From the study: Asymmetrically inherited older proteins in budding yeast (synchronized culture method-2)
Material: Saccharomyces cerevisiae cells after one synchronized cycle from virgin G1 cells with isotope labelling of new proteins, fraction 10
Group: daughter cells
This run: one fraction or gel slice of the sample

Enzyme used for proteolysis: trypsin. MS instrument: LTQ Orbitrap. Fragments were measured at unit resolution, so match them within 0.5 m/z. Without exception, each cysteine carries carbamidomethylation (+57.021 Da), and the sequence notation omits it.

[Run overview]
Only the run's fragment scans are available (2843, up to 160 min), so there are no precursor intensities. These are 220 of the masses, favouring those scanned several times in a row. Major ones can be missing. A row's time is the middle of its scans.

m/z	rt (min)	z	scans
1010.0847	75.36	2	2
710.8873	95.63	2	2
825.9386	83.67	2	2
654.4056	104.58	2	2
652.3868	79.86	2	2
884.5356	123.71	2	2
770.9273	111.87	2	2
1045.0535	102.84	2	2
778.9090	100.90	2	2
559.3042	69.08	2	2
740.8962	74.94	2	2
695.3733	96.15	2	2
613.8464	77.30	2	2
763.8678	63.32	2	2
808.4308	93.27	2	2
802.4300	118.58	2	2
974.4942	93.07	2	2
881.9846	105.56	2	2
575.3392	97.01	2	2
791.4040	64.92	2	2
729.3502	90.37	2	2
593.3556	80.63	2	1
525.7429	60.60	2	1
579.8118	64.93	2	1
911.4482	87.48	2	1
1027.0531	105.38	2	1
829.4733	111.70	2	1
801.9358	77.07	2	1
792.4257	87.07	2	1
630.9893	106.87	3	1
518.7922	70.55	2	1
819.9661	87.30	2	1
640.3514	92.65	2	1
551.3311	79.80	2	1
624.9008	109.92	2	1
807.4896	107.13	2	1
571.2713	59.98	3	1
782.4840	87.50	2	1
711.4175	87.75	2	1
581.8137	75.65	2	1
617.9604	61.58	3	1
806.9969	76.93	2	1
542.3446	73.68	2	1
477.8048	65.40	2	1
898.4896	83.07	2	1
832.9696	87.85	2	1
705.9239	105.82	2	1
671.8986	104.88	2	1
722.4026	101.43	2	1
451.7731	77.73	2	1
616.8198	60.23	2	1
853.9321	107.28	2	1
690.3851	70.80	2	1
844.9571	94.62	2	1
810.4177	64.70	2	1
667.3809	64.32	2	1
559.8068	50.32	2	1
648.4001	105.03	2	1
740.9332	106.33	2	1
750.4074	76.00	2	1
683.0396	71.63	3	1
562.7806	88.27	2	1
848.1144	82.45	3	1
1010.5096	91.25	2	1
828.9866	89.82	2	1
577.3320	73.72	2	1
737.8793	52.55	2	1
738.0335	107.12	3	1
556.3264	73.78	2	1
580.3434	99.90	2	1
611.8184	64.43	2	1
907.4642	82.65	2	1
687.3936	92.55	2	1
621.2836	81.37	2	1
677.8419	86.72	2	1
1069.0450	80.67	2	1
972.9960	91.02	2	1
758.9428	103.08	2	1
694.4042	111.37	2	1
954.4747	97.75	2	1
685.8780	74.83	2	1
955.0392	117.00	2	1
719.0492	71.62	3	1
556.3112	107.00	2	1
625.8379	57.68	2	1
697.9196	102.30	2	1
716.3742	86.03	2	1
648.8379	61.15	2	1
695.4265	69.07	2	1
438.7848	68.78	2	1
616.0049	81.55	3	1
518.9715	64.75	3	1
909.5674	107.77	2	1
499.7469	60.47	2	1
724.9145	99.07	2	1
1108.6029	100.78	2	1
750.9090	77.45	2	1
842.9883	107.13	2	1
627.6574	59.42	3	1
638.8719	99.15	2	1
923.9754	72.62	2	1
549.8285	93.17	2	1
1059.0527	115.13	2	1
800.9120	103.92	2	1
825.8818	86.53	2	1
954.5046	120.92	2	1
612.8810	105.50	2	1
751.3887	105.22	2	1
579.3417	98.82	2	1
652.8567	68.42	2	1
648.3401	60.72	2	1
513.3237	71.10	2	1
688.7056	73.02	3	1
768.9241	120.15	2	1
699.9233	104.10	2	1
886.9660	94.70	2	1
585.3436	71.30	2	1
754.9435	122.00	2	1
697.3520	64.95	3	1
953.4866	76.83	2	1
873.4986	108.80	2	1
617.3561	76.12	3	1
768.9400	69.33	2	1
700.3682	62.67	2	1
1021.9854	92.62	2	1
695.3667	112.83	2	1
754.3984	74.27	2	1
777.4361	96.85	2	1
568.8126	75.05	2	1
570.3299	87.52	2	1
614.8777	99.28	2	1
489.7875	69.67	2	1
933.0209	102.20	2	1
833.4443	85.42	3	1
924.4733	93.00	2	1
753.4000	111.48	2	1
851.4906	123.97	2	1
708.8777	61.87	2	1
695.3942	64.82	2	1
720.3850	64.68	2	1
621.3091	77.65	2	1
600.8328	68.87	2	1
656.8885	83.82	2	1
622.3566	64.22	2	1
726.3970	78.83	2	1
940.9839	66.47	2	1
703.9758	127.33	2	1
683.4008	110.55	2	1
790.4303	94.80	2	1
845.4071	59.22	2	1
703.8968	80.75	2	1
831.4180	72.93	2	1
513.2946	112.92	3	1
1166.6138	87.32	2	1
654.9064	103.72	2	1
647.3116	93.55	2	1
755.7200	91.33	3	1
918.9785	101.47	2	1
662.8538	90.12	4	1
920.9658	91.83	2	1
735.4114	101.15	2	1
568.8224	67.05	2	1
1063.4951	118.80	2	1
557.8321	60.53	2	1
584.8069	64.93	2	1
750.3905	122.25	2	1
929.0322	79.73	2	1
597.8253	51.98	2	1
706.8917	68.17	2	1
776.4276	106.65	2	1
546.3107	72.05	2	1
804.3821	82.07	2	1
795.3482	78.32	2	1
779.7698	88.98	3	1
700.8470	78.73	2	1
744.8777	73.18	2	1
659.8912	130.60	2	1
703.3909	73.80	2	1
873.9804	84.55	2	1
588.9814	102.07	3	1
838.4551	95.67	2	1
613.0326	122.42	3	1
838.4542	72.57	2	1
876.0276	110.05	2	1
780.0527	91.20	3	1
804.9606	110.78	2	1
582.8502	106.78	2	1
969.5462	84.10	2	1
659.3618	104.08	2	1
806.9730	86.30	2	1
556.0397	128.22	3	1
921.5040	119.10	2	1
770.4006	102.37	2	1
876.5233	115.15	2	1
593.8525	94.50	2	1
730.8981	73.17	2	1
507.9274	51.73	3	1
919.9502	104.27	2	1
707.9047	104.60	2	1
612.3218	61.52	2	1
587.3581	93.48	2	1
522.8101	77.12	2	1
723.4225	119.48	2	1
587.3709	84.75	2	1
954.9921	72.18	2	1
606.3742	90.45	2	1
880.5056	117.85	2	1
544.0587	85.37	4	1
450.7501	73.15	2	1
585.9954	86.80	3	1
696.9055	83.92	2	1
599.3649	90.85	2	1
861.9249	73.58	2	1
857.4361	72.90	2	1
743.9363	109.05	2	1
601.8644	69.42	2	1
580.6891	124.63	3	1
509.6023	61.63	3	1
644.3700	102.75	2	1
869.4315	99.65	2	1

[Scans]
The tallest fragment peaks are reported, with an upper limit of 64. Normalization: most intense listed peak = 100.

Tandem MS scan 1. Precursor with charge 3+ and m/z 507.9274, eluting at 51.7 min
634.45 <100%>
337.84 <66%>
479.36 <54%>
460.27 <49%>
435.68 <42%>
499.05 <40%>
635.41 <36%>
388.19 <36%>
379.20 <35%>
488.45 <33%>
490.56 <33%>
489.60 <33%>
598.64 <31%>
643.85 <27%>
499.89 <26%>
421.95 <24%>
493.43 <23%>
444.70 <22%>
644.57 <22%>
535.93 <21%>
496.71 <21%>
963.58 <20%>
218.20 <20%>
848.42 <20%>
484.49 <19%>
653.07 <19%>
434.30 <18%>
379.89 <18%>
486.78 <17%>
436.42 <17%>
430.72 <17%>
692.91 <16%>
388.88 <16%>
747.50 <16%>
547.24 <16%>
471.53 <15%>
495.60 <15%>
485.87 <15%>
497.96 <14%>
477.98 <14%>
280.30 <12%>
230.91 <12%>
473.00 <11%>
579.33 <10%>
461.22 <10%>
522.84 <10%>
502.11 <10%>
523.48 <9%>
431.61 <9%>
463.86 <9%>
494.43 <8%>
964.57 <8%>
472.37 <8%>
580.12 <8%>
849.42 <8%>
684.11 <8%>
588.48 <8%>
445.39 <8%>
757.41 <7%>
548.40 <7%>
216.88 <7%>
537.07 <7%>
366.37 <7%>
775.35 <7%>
Leading candidate: HNAHVDTISISEAK 0.99
Annotated peaks: 218.20: y2 | 230.91: b4 2+ | 280.30: b5 2+ | 337.84: b6 2+ | 379.20: b7-H2O 2+ | 388.19: b7 2+ | 434.30: y4 | 435.68: b12 3+ or b8-H2O 2+ | 444.70: b8 2+ | 460.27: b4 | 461.22: b4 iso1 | 479.36: b9-H2O 2+ | 488.45: b9 2+ | 502.11: prec-H2O 3+ | 535.93: b10-H2O 2+ | 547.24: y5 | 548.40: y5 iso1 | 579.33: b11-H2O 2+ | 588.48: b11 2+ | 634.45: y6 | 635.41: y6 iso1 | 643.85: b12-H2O 2+ | 653.07: b12 2+ | 684.11: y13-H2O 2+ | 692.91: y13 2+ | 747.50: y7 | 757.41: b7-H2O | 775.35: b7 | 848.42: y8 | 849.42: y8 iso1 | 963.58: y9 | 964.57: y9 iso1

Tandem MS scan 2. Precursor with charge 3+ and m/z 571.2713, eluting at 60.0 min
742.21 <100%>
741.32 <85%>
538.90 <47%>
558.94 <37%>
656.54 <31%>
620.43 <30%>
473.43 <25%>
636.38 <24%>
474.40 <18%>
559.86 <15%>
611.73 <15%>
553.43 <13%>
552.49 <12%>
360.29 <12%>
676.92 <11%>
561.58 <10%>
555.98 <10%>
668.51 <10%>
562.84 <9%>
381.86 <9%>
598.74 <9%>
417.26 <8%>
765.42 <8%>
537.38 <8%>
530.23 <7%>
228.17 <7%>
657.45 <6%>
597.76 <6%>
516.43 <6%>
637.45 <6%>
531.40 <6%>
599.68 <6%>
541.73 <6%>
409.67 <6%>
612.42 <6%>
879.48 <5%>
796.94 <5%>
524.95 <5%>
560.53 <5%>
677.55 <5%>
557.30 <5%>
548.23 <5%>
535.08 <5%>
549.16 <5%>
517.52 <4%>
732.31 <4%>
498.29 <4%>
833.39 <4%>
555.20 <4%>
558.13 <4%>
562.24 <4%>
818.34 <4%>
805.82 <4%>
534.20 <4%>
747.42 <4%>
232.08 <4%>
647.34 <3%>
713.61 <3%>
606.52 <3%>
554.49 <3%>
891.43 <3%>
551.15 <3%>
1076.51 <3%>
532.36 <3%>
Leading candidate: HQHIMDANEYIQGR 0.99
Annotated peaks: 232.08: y2 | 360.29: y3 | 381.86: b6 2+ | 417.26: b7 2+ | 473.43: y4 | 498.29: b4-H2O | 516.43: b4 | 538.90: b9 2+ | 598.74: y10 2+ | 611.73: b10-H2O 2+ or b10-NH3 2+ | 620.43: b10 2+ | 636.38: y5 | 637.45: y5 iso1 | 647.34: b5 | 676.92: b11 2+ | 741.32: b12 2+ | 747.42: y6-H2O | 765.42: y6 | 833.39: b7 | 879.48: y7 | 1076.51: b9

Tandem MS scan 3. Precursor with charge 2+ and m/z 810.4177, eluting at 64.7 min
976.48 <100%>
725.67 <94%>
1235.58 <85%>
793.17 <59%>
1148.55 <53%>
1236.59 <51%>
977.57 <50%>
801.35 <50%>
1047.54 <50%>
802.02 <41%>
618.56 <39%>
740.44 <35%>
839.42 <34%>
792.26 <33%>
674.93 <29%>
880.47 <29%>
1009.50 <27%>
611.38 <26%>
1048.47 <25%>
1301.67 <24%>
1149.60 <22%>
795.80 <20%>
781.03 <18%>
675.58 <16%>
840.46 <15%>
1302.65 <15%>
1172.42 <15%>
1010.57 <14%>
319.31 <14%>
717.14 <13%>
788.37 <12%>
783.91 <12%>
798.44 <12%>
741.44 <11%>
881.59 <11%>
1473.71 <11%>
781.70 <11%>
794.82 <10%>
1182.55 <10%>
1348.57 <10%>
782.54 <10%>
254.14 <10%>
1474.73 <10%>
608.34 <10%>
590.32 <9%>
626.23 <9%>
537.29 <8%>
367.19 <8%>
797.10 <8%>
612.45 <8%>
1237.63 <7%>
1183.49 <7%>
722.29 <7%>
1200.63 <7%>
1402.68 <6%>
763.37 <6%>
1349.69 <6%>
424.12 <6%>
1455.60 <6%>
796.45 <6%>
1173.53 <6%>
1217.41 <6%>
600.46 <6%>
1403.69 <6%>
Leading candidate: GITISTAHVEYETAK 0.99
Annotated peaks: 254.14: b3-H2O | 319.31: y3 | 367.19: b4-H2O | 611.38: y5 | 612.45: y5 iso1 | 618.56: y11 2+ | 674.93: y12 2+ | 722.29: y6-H2O | 725.67: y13 2+ | 740.44: y6 | 741.44: y6 iso1 | 763.37: b8-H2O | 801.35: prec-H2O 2+ | 839.42: y7 | 840.46: y7 iso1 | 880.47: b9 | 881.59: b9 iso1 | 976.48: y8 | 977.57: y8 iso1 | 1009.50: b10 | 1010.57: b10 iso1 | 1047.54: y9 | 1048.47: y9 iso1 | 1148.55: y10 | 1149.60: y10 iso1 | 1235.58: y11 | 1236.59: y11 iso1 | 1301.67: b12 | 1302.65: b12 iso1 | 1348.57: y12 | 1349.69: y12 iso1 | 1402.68: b13 | 1403.69: b13 iso1 | 1455.60: b14-H2O | 1473.71: b14 | 1474.73: b14 iso1

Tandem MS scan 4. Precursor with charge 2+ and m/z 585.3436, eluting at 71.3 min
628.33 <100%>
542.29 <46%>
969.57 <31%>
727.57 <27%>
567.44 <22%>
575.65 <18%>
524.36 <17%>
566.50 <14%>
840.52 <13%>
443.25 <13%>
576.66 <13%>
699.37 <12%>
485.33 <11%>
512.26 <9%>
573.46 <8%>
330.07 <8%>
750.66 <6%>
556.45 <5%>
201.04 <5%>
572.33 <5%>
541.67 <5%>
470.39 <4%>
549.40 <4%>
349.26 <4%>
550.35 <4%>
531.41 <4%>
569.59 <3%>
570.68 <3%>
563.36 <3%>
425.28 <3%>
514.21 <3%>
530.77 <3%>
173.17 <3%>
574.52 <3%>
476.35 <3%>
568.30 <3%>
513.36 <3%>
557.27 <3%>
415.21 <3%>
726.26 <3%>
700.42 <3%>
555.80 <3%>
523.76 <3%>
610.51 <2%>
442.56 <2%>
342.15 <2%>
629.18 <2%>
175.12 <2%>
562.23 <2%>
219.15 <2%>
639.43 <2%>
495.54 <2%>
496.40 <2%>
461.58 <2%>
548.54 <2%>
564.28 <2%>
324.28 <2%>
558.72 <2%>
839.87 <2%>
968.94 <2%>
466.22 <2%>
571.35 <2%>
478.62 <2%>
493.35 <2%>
Leading candidate: TVEIVPSPISK 0.99
Annotated peaks: 173.17: a2 | 201.04: b2 | 330.07: b3 | 415.21: a4 | 425.28: b4-H2O | 443.25: b4 | 485.33: y9 2+ | 524.36: b5-H2O | 531.41: y5 | 542.29: b5 | 628.33: y6 | 629.18: y6 iso1 | 639.43: b6 | 727.57: y7 | 840.52: y8 | 969.57: y9

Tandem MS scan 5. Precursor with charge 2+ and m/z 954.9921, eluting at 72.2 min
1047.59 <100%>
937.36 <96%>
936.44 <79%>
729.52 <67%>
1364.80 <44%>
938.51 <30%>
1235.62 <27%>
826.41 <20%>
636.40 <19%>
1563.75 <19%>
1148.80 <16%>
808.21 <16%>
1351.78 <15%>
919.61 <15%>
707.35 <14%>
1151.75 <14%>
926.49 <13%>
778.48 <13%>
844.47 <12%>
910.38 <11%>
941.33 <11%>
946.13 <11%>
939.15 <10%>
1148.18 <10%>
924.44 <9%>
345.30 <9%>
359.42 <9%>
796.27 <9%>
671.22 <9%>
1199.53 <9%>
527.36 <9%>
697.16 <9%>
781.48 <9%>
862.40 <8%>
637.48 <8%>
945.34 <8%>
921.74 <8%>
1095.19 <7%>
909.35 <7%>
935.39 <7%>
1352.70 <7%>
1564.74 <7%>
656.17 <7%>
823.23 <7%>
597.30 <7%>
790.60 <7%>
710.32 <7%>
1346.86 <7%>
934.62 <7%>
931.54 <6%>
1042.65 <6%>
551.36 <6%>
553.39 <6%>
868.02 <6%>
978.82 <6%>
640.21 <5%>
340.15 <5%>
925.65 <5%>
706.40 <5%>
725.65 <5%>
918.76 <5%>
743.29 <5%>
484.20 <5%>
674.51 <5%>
Leading candidate: SSIASVESTPTAAASSITTK 0.90
Annotated peaks: 359.42: b4 | 527.36: b6-H2O | 636.40: y6 | 637.48: y6 iso1 | 656.17: b7-H2O | 674.51: b7 | 707.35: y7 | 743.29: b8-H2O | 778.48: y8 | 844.47: b9-H2O | 862.40: b9 | 868.02: y18 2+ | 931.54: a10 | 941.33: b10-H2O | 946.13: prec-H2O 2+ | 1042.65: b11-H2O | 1047.59: y11 | 1148.80: y12 | 1235.62: y13 | 1346.86: y14-H2O | 1364.80: y14

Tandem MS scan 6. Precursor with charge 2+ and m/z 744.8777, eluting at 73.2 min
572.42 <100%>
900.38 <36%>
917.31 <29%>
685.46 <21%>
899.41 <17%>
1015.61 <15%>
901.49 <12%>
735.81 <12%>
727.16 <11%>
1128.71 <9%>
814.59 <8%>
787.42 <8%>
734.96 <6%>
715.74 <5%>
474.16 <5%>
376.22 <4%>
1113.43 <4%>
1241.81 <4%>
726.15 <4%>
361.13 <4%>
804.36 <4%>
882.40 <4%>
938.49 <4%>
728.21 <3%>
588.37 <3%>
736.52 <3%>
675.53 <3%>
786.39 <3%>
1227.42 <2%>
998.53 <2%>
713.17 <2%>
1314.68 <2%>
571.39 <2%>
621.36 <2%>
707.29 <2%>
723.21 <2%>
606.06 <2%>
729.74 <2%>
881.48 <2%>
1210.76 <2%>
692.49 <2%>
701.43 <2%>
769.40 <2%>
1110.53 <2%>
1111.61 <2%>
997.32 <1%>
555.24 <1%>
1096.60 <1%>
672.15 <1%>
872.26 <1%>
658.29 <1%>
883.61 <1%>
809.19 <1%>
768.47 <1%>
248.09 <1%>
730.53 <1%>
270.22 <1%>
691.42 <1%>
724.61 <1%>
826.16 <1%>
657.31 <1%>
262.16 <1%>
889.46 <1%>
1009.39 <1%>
Leading candidate: SCILNSELPVNSR 0.99
Annotated peaks: 361.13: b3 | 376.22: y3 | 474.16: b4 | 572.42: y5 | 588.37: b5 | 675.53: b6 | 685.46: y6 | 735.81: prec-H2O 2+ | 786.39: b7-H2O | 787.42: b7-NH3 | 804.36: b7 | 814.59: y7 | 899.41: b8-H2O | 900.38: b8-NH3 | 917.31: b8 | 998.53: y9-NH3 | 1015.61: y9 | 1113.43: b10 | 1128.71: y10 | 1227.42: b11 | 1241.81: y11

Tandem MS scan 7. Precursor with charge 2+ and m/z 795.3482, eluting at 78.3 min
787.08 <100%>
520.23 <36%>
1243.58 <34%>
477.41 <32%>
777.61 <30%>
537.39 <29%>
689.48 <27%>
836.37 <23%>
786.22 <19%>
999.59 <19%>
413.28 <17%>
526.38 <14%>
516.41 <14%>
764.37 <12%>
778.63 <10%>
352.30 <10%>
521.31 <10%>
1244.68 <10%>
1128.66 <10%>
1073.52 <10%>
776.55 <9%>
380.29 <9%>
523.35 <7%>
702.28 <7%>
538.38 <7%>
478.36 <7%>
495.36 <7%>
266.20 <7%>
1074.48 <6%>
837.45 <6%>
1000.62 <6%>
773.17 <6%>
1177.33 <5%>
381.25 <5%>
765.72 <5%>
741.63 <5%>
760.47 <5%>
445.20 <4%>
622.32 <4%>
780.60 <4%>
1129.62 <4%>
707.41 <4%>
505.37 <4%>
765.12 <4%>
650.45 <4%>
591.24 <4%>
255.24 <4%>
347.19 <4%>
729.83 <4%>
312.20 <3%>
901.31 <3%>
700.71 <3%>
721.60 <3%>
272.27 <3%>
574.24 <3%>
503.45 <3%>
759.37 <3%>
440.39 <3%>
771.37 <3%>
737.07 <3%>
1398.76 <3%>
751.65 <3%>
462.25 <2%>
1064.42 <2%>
Leading candidate: WCDEYFYITHR 0.99
Annotated peaks: 312.20: y2 | 347.19: b2 | 413.28: y3 | 445.20: b3-NH3 | 462.25: b3 | 526.38: y4 | 574.24: b4-NH3 | 591.24: b4 | 622.32: y9 2+ | 689.48: y5 | 786.22: prec-H2O 2+ | 836.37: y6 | 837.45: y6 iso1 | 901.31: b6 | 999.59: y7 | 1000.62: y7 iso1 | 1064.42: b7 | 1128.66: y8 | 1129.62: y8 iso1 | 1243.58: y9 | 1244.68: y9 iso1

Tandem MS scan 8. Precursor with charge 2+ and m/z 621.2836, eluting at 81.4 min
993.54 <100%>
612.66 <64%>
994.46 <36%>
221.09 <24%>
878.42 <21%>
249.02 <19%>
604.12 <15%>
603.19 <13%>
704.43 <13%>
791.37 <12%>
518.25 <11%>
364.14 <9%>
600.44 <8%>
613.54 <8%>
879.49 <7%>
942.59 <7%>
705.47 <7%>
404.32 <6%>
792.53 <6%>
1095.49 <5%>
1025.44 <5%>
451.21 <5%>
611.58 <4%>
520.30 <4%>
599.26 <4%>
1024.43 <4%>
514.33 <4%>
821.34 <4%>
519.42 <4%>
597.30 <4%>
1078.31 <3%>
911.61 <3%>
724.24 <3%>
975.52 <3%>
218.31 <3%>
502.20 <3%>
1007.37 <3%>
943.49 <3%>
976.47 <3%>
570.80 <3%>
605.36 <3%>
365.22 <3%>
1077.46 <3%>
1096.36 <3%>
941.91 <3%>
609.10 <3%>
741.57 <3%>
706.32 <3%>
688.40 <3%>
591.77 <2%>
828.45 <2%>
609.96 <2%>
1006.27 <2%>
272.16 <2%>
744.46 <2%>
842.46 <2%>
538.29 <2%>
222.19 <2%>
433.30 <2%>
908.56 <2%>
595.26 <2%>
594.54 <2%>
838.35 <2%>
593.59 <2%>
Leading candidate: TFDSSWNWAK 0.99
Annotated peaks: 218.31: y2 | 221.09: a2 | 249.02: b2 | 364.14: b3 | 365.22: b3 iso1 | 404.32: y3 | 451.21: b4 | 518.25: y4 | 519.42: y4 iso1 | 520.30: b5-H2O | 538.29: b5 | 570.80: y9 2+ | 612.66: prec-H2O 2+ | 704.43: y5 | 705.47: y5 iso1 | 724.24: b6 | 791.37: y6 | 792.53: y6 iso1 | 821.34: b7-NH3 | 838.35: b7 | 878.42: y7 | 879.49: y7 iso1 | 975.52: y8-H2O | 993.54: y8 | 994.46: y8 iso1 | 1007.37: b8-NH3 | 1024.43: b8 | 1077.46: b9-H2O | 1095.49: b9 | 1096.36: b9 iso1

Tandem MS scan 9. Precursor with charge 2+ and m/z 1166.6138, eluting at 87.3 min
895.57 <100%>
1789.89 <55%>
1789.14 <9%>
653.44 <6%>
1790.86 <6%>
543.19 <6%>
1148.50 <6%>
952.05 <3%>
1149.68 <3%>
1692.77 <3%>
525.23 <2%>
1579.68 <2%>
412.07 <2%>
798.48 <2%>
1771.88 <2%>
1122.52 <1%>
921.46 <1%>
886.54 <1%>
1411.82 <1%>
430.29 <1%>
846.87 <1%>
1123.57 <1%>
Leading candidate: SSAIAIPPPSPASSTNTPNLFEK[+6.0201] 0.90
Annotated peaks: 430.29: b5 | 543.19: b6 | 895.57: y17 2+ | 921.46: b10 | 952.05: y18 2+ | 1148.50: a13 | 1579.68: b17 | 1692.77: y16 | 1771.88: y17-H2O | 1789.89: y17

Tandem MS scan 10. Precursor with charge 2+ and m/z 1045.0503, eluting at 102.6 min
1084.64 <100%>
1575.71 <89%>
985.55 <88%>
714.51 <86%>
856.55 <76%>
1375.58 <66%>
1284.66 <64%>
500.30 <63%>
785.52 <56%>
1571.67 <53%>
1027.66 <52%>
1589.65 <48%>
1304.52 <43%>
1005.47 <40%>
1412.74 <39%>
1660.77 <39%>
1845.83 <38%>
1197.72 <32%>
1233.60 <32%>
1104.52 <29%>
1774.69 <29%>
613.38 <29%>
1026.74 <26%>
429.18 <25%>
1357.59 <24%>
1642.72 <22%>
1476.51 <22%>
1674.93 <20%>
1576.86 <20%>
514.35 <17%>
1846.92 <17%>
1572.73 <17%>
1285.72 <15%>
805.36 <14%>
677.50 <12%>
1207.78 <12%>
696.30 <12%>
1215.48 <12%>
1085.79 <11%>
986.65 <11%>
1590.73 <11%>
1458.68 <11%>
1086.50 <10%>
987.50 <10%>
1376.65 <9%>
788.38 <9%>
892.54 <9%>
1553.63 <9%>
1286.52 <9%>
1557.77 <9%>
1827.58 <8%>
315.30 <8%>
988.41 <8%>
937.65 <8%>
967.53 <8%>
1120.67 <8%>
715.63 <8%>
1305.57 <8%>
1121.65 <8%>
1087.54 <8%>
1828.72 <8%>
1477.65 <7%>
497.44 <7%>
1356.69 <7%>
Leading candidate: SQAQVYQSIVEAATLANAPK 0.99
Annotated peaks: 315.30: y3 | 429.18: y4 | 497.44: b5-NH3 | 500.30: y5 | 514.35: b5 | 613.38: y6 | 677.50: b6 | 696.30: y7-H2O | 714.51: y7 | 715.63: y7 iso1 | 785.52: y8 | 788.38: b7-NH3 or y15 2+ | 805.36: b7 | 856.55: y9 | 892.54: b8 | 937.65: y18 2+ | 967.53: y10-H2O | 985.55: y10 | 986.65: y10 iso1 | 1005.47: b9 | 1084.64: y11 | 1085.79: y11 iso1 | 1086.50: b10-H2O | 1104.52: b10 | 1197.72: y12 | 1215.48: b11-H2O | 1233.60: b11 | 1284.66: y13 | 1285.72: y13 iso1 | 1304.52: b12 | 1305.57: b12 iso1 | 1357.59: b13-H2O | 1375.58: b13 | 1376.65: b13 iso1 | 1412.74: y14 | 1458.68: b14-H2O | 1476.51: b14 | 1477.65: b14 iso1 | 1557.77: y15-H2O | 1575.71: y15 | 1576.86: y15 iso1 | 1589.65: b15 | 1590.73: b15 iso1 | 1642.72: b16-H2O | 1660.77: b16 | 1674.93: y16 | 1774.69: b17 | 1845.83: b18 | 1846.92: b18 iso1

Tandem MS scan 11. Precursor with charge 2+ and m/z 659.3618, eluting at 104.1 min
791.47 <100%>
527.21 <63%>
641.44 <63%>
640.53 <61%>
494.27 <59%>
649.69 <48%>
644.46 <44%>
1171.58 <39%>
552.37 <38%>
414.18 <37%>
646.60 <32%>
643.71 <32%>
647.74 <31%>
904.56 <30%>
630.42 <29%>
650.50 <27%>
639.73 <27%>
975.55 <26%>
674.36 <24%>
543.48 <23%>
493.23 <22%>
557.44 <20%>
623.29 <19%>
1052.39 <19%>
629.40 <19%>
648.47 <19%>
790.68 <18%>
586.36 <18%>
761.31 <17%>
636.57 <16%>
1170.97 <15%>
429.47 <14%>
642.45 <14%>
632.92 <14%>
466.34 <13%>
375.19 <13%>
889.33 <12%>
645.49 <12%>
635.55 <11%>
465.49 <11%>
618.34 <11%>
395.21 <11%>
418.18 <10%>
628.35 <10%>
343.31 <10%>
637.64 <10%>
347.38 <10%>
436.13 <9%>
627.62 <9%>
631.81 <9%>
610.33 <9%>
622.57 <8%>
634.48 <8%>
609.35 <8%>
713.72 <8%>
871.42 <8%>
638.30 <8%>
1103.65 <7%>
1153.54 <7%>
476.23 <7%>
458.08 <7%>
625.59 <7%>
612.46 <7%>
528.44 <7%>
Leading candidate: DVQAIFSQYLK[+6.0201] 0.99
Annotated peaks: 343.31: b3 | 414.18: b4 | 527.21: b5 | 552.37: y9 2+ | 557.44: y4 | 644.46: y5 | 645.49: y5 iso1 | 674.36: b6 | 761.31: b7 | 791.47: y6 | 871.42: b8-H2O | 889.33: b8 | 904.56: y7 | 975.55: y8 | 1052.39: b9 | 1103.65: y9

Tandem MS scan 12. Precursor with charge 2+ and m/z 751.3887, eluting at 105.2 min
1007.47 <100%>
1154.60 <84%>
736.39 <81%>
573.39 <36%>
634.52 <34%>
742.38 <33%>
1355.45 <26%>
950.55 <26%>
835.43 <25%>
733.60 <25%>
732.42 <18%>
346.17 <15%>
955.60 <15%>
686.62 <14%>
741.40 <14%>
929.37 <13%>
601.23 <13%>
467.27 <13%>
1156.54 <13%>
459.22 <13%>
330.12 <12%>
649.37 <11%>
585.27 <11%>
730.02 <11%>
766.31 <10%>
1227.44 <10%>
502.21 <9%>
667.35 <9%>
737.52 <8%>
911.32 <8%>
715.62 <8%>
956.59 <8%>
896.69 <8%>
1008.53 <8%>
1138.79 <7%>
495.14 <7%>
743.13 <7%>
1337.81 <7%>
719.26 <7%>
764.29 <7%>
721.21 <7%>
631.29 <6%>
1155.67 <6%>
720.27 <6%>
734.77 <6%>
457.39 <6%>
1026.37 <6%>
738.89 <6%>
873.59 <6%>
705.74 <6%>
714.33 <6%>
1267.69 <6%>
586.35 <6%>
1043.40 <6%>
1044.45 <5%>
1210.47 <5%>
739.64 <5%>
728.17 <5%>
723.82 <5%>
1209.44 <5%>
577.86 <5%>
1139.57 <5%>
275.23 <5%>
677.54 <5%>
Leading candidate: FSIFGDVYNLAQK 0.99
Annotated peaks: 275.23: y2 | 330.12: b3-H2O | 346.17: y3 | 459.22: y4 | 467.27: a4 | 495.14: b4 | 573.39: y5 | 577.86: y10 2+ | 634.52: y11 2+ | 667.35: b6 | 719.26: y6-NH3 | 736.39: y6 | 737.52: y6 iso1 | 742.38: prec-H2O 2+ | 766.31: b7 | 835.43: y7 | 911.32: b8-H2O | 929.37: b8 | 950.55: y8 | 1007.47: y9 | 1008.53: y9 iso1 | 1026.37: b9-NH3 | 1043.40: b9 | 1154.60: y10 | 1155.67: y10 iso1 | 1156.54: b10 | 1210.47: b11-NH3 | 1227.44: b11 | 1267.69: y11

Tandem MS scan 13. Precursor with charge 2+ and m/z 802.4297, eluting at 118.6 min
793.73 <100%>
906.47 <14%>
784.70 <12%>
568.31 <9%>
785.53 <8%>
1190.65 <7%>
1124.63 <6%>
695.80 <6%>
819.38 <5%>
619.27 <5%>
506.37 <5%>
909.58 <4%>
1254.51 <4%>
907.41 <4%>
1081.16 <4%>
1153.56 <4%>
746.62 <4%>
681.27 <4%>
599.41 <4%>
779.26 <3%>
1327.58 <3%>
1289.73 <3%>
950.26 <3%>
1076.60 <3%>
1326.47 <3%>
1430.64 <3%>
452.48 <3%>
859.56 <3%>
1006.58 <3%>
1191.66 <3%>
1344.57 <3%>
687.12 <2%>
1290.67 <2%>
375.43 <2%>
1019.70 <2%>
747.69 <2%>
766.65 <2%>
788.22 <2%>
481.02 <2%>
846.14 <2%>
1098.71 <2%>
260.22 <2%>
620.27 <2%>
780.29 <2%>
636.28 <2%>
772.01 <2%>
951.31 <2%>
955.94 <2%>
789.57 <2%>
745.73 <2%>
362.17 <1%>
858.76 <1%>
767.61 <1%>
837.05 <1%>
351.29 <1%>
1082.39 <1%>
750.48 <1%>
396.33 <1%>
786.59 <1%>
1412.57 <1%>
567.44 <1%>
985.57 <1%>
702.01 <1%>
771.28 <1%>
Leading candidate: QWVNGLSSLIMDLK 0.99
Annotated peaks: 375.43: y3 | 506.37: y4 | 568.31: b5-NH3 | 619.27: y5 | 620.27: y5 iso1 | 681.27: b6-NH3 | 793.73: prec-H2O 2+ | 819.38: y7 | 906.47: y8 | 907.41: y8 iso1 | 1019.70: y9 | 1076.60: y10 | 1190.65: y11 | 1191.66: y11 iso1 | 1289.73: y12 | 1290.67: y12 iso1 | 1327.58: b12-NH3 | 1344.57: b12

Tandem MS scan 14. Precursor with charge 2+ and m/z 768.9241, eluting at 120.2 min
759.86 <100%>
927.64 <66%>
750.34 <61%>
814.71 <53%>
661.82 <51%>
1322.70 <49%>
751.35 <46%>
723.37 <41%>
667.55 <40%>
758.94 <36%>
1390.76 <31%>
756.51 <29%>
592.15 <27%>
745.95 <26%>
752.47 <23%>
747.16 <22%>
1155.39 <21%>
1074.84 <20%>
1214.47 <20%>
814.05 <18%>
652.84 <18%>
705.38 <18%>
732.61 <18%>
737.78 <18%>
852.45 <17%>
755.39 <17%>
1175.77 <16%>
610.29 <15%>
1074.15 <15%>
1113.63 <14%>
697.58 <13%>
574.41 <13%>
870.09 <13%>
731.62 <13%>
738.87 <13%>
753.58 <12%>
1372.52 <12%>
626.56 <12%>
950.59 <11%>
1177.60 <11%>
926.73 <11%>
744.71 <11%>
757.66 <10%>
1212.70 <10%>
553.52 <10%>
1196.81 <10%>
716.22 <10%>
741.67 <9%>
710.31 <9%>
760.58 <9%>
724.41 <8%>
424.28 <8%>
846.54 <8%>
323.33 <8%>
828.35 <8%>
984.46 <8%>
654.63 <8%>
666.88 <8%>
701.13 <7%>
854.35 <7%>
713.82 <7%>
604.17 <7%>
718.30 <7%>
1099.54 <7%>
Leading candidate: TIFTFIFNETGLK[+6.0201] 0.99
Annotated peaks: 323.33: y3 | 424.28: y4 | 553.52: y5 | 610.29: b5 | 661.82: y11 2+ | 667.55: y6 | 705.38: b6-H2O | 718.30: y12 2+ | 723.37: b6 | 724.41: b6 iso1 | 759.86: prec-H2O 2+ | 814.71: y7 | 852.45: b7-H2O | 927.64: y8 | 984.46: b8 | 1074.84: y9 | 1113.63: b9 | 1175.77: y10 | 1214.47: b10 | 1322.70: y11

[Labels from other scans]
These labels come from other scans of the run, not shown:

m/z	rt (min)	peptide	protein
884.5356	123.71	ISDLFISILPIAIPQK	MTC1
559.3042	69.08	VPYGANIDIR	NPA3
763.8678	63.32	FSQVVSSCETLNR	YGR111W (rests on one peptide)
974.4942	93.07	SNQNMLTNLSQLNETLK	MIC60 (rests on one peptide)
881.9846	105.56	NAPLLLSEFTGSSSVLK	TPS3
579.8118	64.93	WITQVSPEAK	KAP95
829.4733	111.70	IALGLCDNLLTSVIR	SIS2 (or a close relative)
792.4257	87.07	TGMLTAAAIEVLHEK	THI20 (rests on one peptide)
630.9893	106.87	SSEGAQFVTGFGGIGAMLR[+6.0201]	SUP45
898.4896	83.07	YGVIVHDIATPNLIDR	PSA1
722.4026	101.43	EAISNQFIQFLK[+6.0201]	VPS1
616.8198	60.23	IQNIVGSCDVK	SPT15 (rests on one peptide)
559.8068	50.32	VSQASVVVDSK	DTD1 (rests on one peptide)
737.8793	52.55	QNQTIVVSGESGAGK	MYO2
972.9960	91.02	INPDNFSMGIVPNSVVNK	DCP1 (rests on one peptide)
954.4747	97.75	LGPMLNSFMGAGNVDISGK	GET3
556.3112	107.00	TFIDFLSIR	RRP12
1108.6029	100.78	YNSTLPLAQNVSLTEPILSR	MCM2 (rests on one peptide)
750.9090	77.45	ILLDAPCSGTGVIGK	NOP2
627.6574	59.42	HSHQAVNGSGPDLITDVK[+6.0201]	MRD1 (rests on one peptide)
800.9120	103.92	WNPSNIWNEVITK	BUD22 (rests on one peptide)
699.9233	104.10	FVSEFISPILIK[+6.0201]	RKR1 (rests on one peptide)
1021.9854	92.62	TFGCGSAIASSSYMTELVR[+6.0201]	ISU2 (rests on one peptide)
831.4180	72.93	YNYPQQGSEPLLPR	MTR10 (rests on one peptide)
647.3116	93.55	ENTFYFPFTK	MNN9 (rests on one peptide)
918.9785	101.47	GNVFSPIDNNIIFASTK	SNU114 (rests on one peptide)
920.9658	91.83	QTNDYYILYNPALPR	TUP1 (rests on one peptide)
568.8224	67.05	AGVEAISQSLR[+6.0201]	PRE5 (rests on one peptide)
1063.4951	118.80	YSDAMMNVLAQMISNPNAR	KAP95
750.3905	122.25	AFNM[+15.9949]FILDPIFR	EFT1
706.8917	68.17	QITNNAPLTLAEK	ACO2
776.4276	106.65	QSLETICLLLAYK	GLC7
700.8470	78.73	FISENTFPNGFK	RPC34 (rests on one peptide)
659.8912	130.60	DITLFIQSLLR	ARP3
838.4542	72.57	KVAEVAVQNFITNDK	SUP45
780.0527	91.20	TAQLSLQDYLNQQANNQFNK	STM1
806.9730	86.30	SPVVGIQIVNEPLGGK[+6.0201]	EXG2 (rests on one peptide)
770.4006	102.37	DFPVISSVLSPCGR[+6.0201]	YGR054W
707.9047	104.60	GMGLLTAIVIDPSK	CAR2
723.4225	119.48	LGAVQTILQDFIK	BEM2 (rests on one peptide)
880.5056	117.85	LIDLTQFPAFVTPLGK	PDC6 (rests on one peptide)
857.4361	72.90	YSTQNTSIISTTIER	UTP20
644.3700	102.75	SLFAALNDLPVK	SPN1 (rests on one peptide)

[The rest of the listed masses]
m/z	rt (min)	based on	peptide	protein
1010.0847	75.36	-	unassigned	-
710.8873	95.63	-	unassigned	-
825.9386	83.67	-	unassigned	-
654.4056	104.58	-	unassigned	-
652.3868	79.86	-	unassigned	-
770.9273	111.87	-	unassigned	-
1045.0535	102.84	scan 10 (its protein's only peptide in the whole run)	SQAQVYQSIVEAATLANAPK	CDC39 (rests on one peptide)
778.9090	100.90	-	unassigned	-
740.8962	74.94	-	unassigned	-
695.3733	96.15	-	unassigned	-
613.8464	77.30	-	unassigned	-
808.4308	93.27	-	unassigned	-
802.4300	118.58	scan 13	QWVNGLSSLIMDLK	CLU1
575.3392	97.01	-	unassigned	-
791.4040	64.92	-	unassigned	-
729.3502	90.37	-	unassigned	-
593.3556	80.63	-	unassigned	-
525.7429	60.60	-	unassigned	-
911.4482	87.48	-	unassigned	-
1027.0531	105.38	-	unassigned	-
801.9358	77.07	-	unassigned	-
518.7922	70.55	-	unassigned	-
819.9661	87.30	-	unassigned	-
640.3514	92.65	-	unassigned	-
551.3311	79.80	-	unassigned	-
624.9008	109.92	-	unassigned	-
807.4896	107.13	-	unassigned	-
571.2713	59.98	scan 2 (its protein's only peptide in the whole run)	HQHIMDANEYIQGR	SEC1 (rests on one peptide)
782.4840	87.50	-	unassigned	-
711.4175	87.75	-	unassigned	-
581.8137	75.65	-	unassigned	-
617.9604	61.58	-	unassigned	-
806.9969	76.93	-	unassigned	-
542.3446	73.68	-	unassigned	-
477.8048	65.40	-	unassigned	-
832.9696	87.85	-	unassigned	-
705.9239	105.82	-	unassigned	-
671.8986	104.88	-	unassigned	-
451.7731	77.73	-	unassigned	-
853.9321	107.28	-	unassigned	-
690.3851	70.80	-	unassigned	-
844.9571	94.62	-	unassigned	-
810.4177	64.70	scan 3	GITISTAHVEYETAK	TUF1
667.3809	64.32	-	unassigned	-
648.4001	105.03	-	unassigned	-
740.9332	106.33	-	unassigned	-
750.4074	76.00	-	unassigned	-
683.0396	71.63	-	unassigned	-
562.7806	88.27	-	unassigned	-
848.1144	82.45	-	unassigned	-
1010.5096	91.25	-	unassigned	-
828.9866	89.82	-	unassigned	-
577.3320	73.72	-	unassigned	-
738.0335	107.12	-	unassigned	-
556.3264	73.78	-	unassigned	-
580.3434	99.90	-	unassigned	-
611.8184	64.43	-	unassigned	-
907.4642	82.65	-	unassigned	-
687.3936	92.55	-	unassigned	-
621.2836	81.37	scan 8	TFDSSWNWAK	FAS2
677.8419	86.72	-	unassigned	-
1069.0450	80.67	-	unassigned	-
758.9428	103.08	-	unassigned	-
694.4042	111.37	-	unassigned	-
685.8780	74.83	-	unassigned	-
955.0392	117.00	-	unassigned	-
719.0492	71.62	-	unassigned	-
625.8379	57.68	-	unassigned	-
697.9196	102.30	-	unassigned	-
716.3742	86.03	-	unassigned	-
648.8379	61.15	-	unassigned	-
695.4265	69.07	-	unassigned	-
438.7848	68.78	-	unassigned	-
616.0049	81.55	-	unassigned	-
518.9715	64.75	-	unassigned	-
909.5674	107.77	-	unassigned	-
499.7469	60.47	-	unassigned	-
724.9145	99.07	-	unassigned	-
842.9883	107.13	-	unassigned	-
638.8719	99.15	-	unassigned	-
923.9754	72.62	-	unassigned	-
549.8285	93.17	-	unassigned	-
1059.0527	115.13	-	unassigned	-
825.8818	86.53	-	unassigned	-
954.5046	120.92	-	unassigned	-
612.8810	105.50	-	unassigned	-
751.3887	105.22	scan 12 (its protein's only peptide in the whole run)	FSIFGDVYNLAQK	STE24 (rests on one peptide)
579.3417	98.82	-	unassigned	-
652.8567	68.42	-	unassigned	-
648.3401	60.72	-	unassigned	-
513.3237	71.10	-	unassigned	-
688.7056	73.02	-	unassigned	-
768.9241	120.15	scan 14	TIFTFIFNETGLK[+6.0201]	STO1
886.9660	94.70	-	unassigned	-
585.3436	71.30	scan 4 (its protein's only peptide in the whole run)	TVEIVPSPISK	UBP3 (rests on one peptide)
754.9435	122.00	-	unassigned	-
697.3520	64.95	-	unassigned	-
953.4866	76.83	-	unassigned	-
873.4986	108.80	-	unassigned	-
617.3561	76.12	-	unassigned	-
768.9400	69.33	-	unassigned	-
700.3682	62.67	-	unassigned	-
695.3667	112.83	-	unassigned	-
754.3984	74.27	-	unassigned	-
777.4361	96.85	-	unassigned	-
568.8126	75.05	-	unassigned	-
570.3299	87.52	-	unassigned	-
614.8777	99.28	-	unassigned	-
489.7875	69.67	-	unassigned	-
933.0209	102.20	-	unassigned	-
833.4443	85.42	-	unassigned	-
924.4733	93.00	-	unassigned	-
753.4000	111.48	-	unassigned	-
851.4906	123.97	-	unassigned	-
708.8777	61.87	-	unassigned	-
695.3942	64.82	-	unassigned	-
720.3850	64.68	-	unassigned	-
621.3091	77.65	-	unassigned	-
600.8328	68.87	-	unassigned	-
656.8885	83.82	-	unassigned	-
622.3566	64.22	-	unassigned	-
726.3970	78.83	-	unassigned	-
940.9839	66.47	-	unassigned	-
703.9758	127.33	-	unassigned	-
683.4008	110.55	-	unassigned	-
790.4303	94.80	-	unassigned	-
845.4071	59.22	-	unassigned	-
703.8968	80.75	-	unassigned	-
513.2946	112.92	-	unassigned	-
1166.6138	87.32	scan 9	SSAIAIPPPSPASSTNTPNLFEK[+6.0201]	SDS24
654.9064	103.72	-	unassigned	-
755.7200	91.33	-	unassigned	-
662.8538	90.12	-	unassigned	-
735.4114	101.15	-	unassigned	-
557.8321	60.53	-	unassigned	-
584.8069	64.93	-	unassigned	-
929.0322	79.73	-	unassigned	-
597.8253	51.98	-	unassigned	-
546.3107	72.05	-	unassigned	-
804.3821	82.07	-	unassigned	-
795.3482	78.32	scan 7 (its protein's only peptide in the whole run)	WCDEYFYITHR	HEM13 (rests on one peptide)
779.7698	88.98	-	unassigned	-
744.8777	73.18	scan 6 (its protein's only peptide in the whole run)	SCILNSELPVNSR	DBP9 (rests on one peptide)
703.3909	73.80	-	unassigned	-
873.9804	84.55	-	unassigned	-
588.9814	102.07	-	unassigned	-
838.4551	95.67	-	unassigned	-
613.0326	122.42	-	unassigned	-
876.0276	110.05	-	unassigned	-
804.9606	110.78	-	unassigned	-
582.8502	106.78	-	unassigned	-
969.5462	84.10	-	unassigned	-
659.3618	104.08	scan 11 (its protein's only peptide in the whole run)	DVQAIFSQYLK[+6.0201]	ADR1 (rests on one peptide)
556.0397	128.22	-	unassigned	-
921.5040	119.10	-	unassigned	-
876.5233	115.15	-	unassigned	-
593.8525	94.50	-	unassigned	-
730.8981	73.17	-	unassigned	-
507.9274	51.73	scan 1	HNAHVDTISISEAK	NMD3
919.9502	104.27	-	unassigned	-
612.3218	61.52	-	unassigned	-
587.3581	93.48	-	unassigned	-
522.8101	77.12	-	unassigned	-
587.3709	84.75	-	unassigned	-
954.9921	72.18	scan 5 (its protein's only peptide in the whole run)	SSIASVESTPTAAASSITTK	MDR1 (rests on one peptide)
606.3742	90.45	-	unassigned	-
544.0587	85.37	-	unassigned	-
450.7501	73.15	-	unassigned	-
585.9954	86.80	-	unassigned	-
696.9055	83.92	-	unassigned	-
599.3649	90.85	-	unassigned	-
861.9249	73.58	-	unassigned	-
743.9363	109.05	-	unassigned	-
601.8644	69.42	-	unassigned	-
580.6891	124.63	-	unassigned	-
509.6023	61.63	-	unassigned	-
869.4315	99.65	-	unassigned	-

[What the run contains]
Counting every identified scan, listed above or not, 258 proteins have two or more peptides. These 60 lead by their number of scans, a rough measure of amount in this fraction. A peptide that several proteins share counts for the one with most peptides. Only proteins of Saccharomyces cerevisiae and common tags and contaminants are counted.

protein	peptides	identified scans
Fructose-bisphosphate aldolase (FBA1, P14540)	4	22
Pyruvate decarboxylase isozyme 1 (PDC1, P06169)	5	18
Elongation factor 2 (EFT1, P32324)	9	16
Elongation factor 1-alpha (TEF1, P02994)	4	13
Fatty acid synthase subunit alpha (FAS2, P19097)	11	12
ATP synthase subunit beta, mitochondrial (ATP2, P00830)	8	12
Ribosome-associated molecular chaperone SSB2 (SSB2, P40150)	6	12
Pyruvate kinase 1 (CDC19, P00549)	7	11
Elongation factor 3A (YEF3, P16521)	4	11
Multifunctional protein URA2 (URA2, P07259)	10	10
Heat shock protein 104 (HSP104, P31539)	8	9
Flavohemoprotein (YHB1, P39676)	6	9
S-adenosylmethionine synthase 1 (SAM1, P10659)	5	9
Importin subunit beta-4 (KAP123, P40069)	8	8
Coatomer subunit beta' (SEC27, P41811)	7	8
Ketol-acid reductoisomerase, mitochondrial (ILV5, P06168)	7	8
Cystathionine beta-synthase (CYS4, P32582)	6	8
Heat shock protein SSA2 (SSA2, P10592)	6	8
ATP-dependent molecular chaperone HSC82 (HSC82, P15108) (or a close relative)	5	8
Import motor subunit, mitochondrial (SSC1, P0CS90)	5	8
Phosphoglycerate kinase (PGK1, P00560)	3	8
3-isopropylmalate dehydratase (LEU1, P07264)	5	7
Lysine--tRNA ligase, cytoplasmic (KRS1, P15180)	5	7
Glucose-6-phosphate isomerase (PGI1, P12709)	5	7
Magnesium-activated aldehyde dehydrogenase, cytosolic (ALD6, P54115)	5	7
Acetyl-CoA carboxylase (ACC1, Q00955)	5	6
eIF-2-alpha kinase activator GCN1 (GCN1, P33892)	5	6
ATP-dependent 6-phosphofructokinase subunit alpha (PFK1, P16861)	5	6
Transketolase 1 (TKL1, P23254)	5	6
Keratin, type II cytoskeletal 1 (KRT1, P04264, Homo sapiens), a common contaminant	5	6
Peroxiredoxin AHP1 (AHP1, P38013)	4	6
Protein GVP36 (GVP36, P40531)	4	6
Hexokinase-2 (HXK2, P04807)	4	6
Large ribosomal subunit protein uL14A (RPL23A, P0CX41)	2	6
Coatomer subunit alpha (COP1, P53622)	5	5
ATP-dependent 6-phosphofructokinase subunit beta (PFK2, P16862)	5	5
Importin subunit beta-1 (KAP95, Q06142)	5	5
ADP,ATP carrier protein 2 (PET9, P18239)	5	5
Citrate synthase, mitochondrial (CIT1, P00890)	5	5
Fatty acid synthase subunit beta (FAS1, P07149)	5	5
Chorismate synthase ARO2 (ARO2, P28777)	4	5
ATP synthase subunit alpha, mitochondrial (ATP1, P07251)	4	5
Small COPII coat GTPase SAR1 (SAR1, P20606)	4	5
Elongation factor Tu, mitochondrial (TUF1, P02992)	4	5
5-methyltetrahydropteroyltriglutamate--homocysteine methyltransferase (MET6, P05694)	4	5
NADP-specific glutamate dehydrogenase 1 (GDH1, P07262)	4	5
Protein MMF1, mitochondrial (MMF1, P40185)	4	5
Ribosome-associated complex subunit SSZ1 (SSZ1, P38788)	3	5
Heat shock protein homolog SSE1 (SSE1, P32589)	3	5
Enolase 2 (ENO2, P00925)	3	5
Nucleolar protein 58 (NOP58, Q12499)	3	5
Glyceraldehyde-3-phosphate dehydrogenase 3 (TDH3, P00359)	3	5
Large ribosomal subunit protein uL29A (RPL35A, P0CX84)	3	5
Glycerol-1-phosphate phosphohydrolase 1 (GPP1, P41277)	3	5
Eukaryotic translation initiation factor 3 subunit I (TIF34, P40217)	2	5
DNA-directed RNA polymerase I subunit RPA190 (RPA190, P10964)	4	4
Small ribosomal subunit protein uS3 (RPS3, P05750)	4	4
T-complex protein 1 subunit beta (CCT2, P39076)	4	4
Glucose-6-phosphate 1-dehydrogenase (ZWF1, P11412)	4	4
Adenosylhomocysteinase (SAH1, P39954)	4	4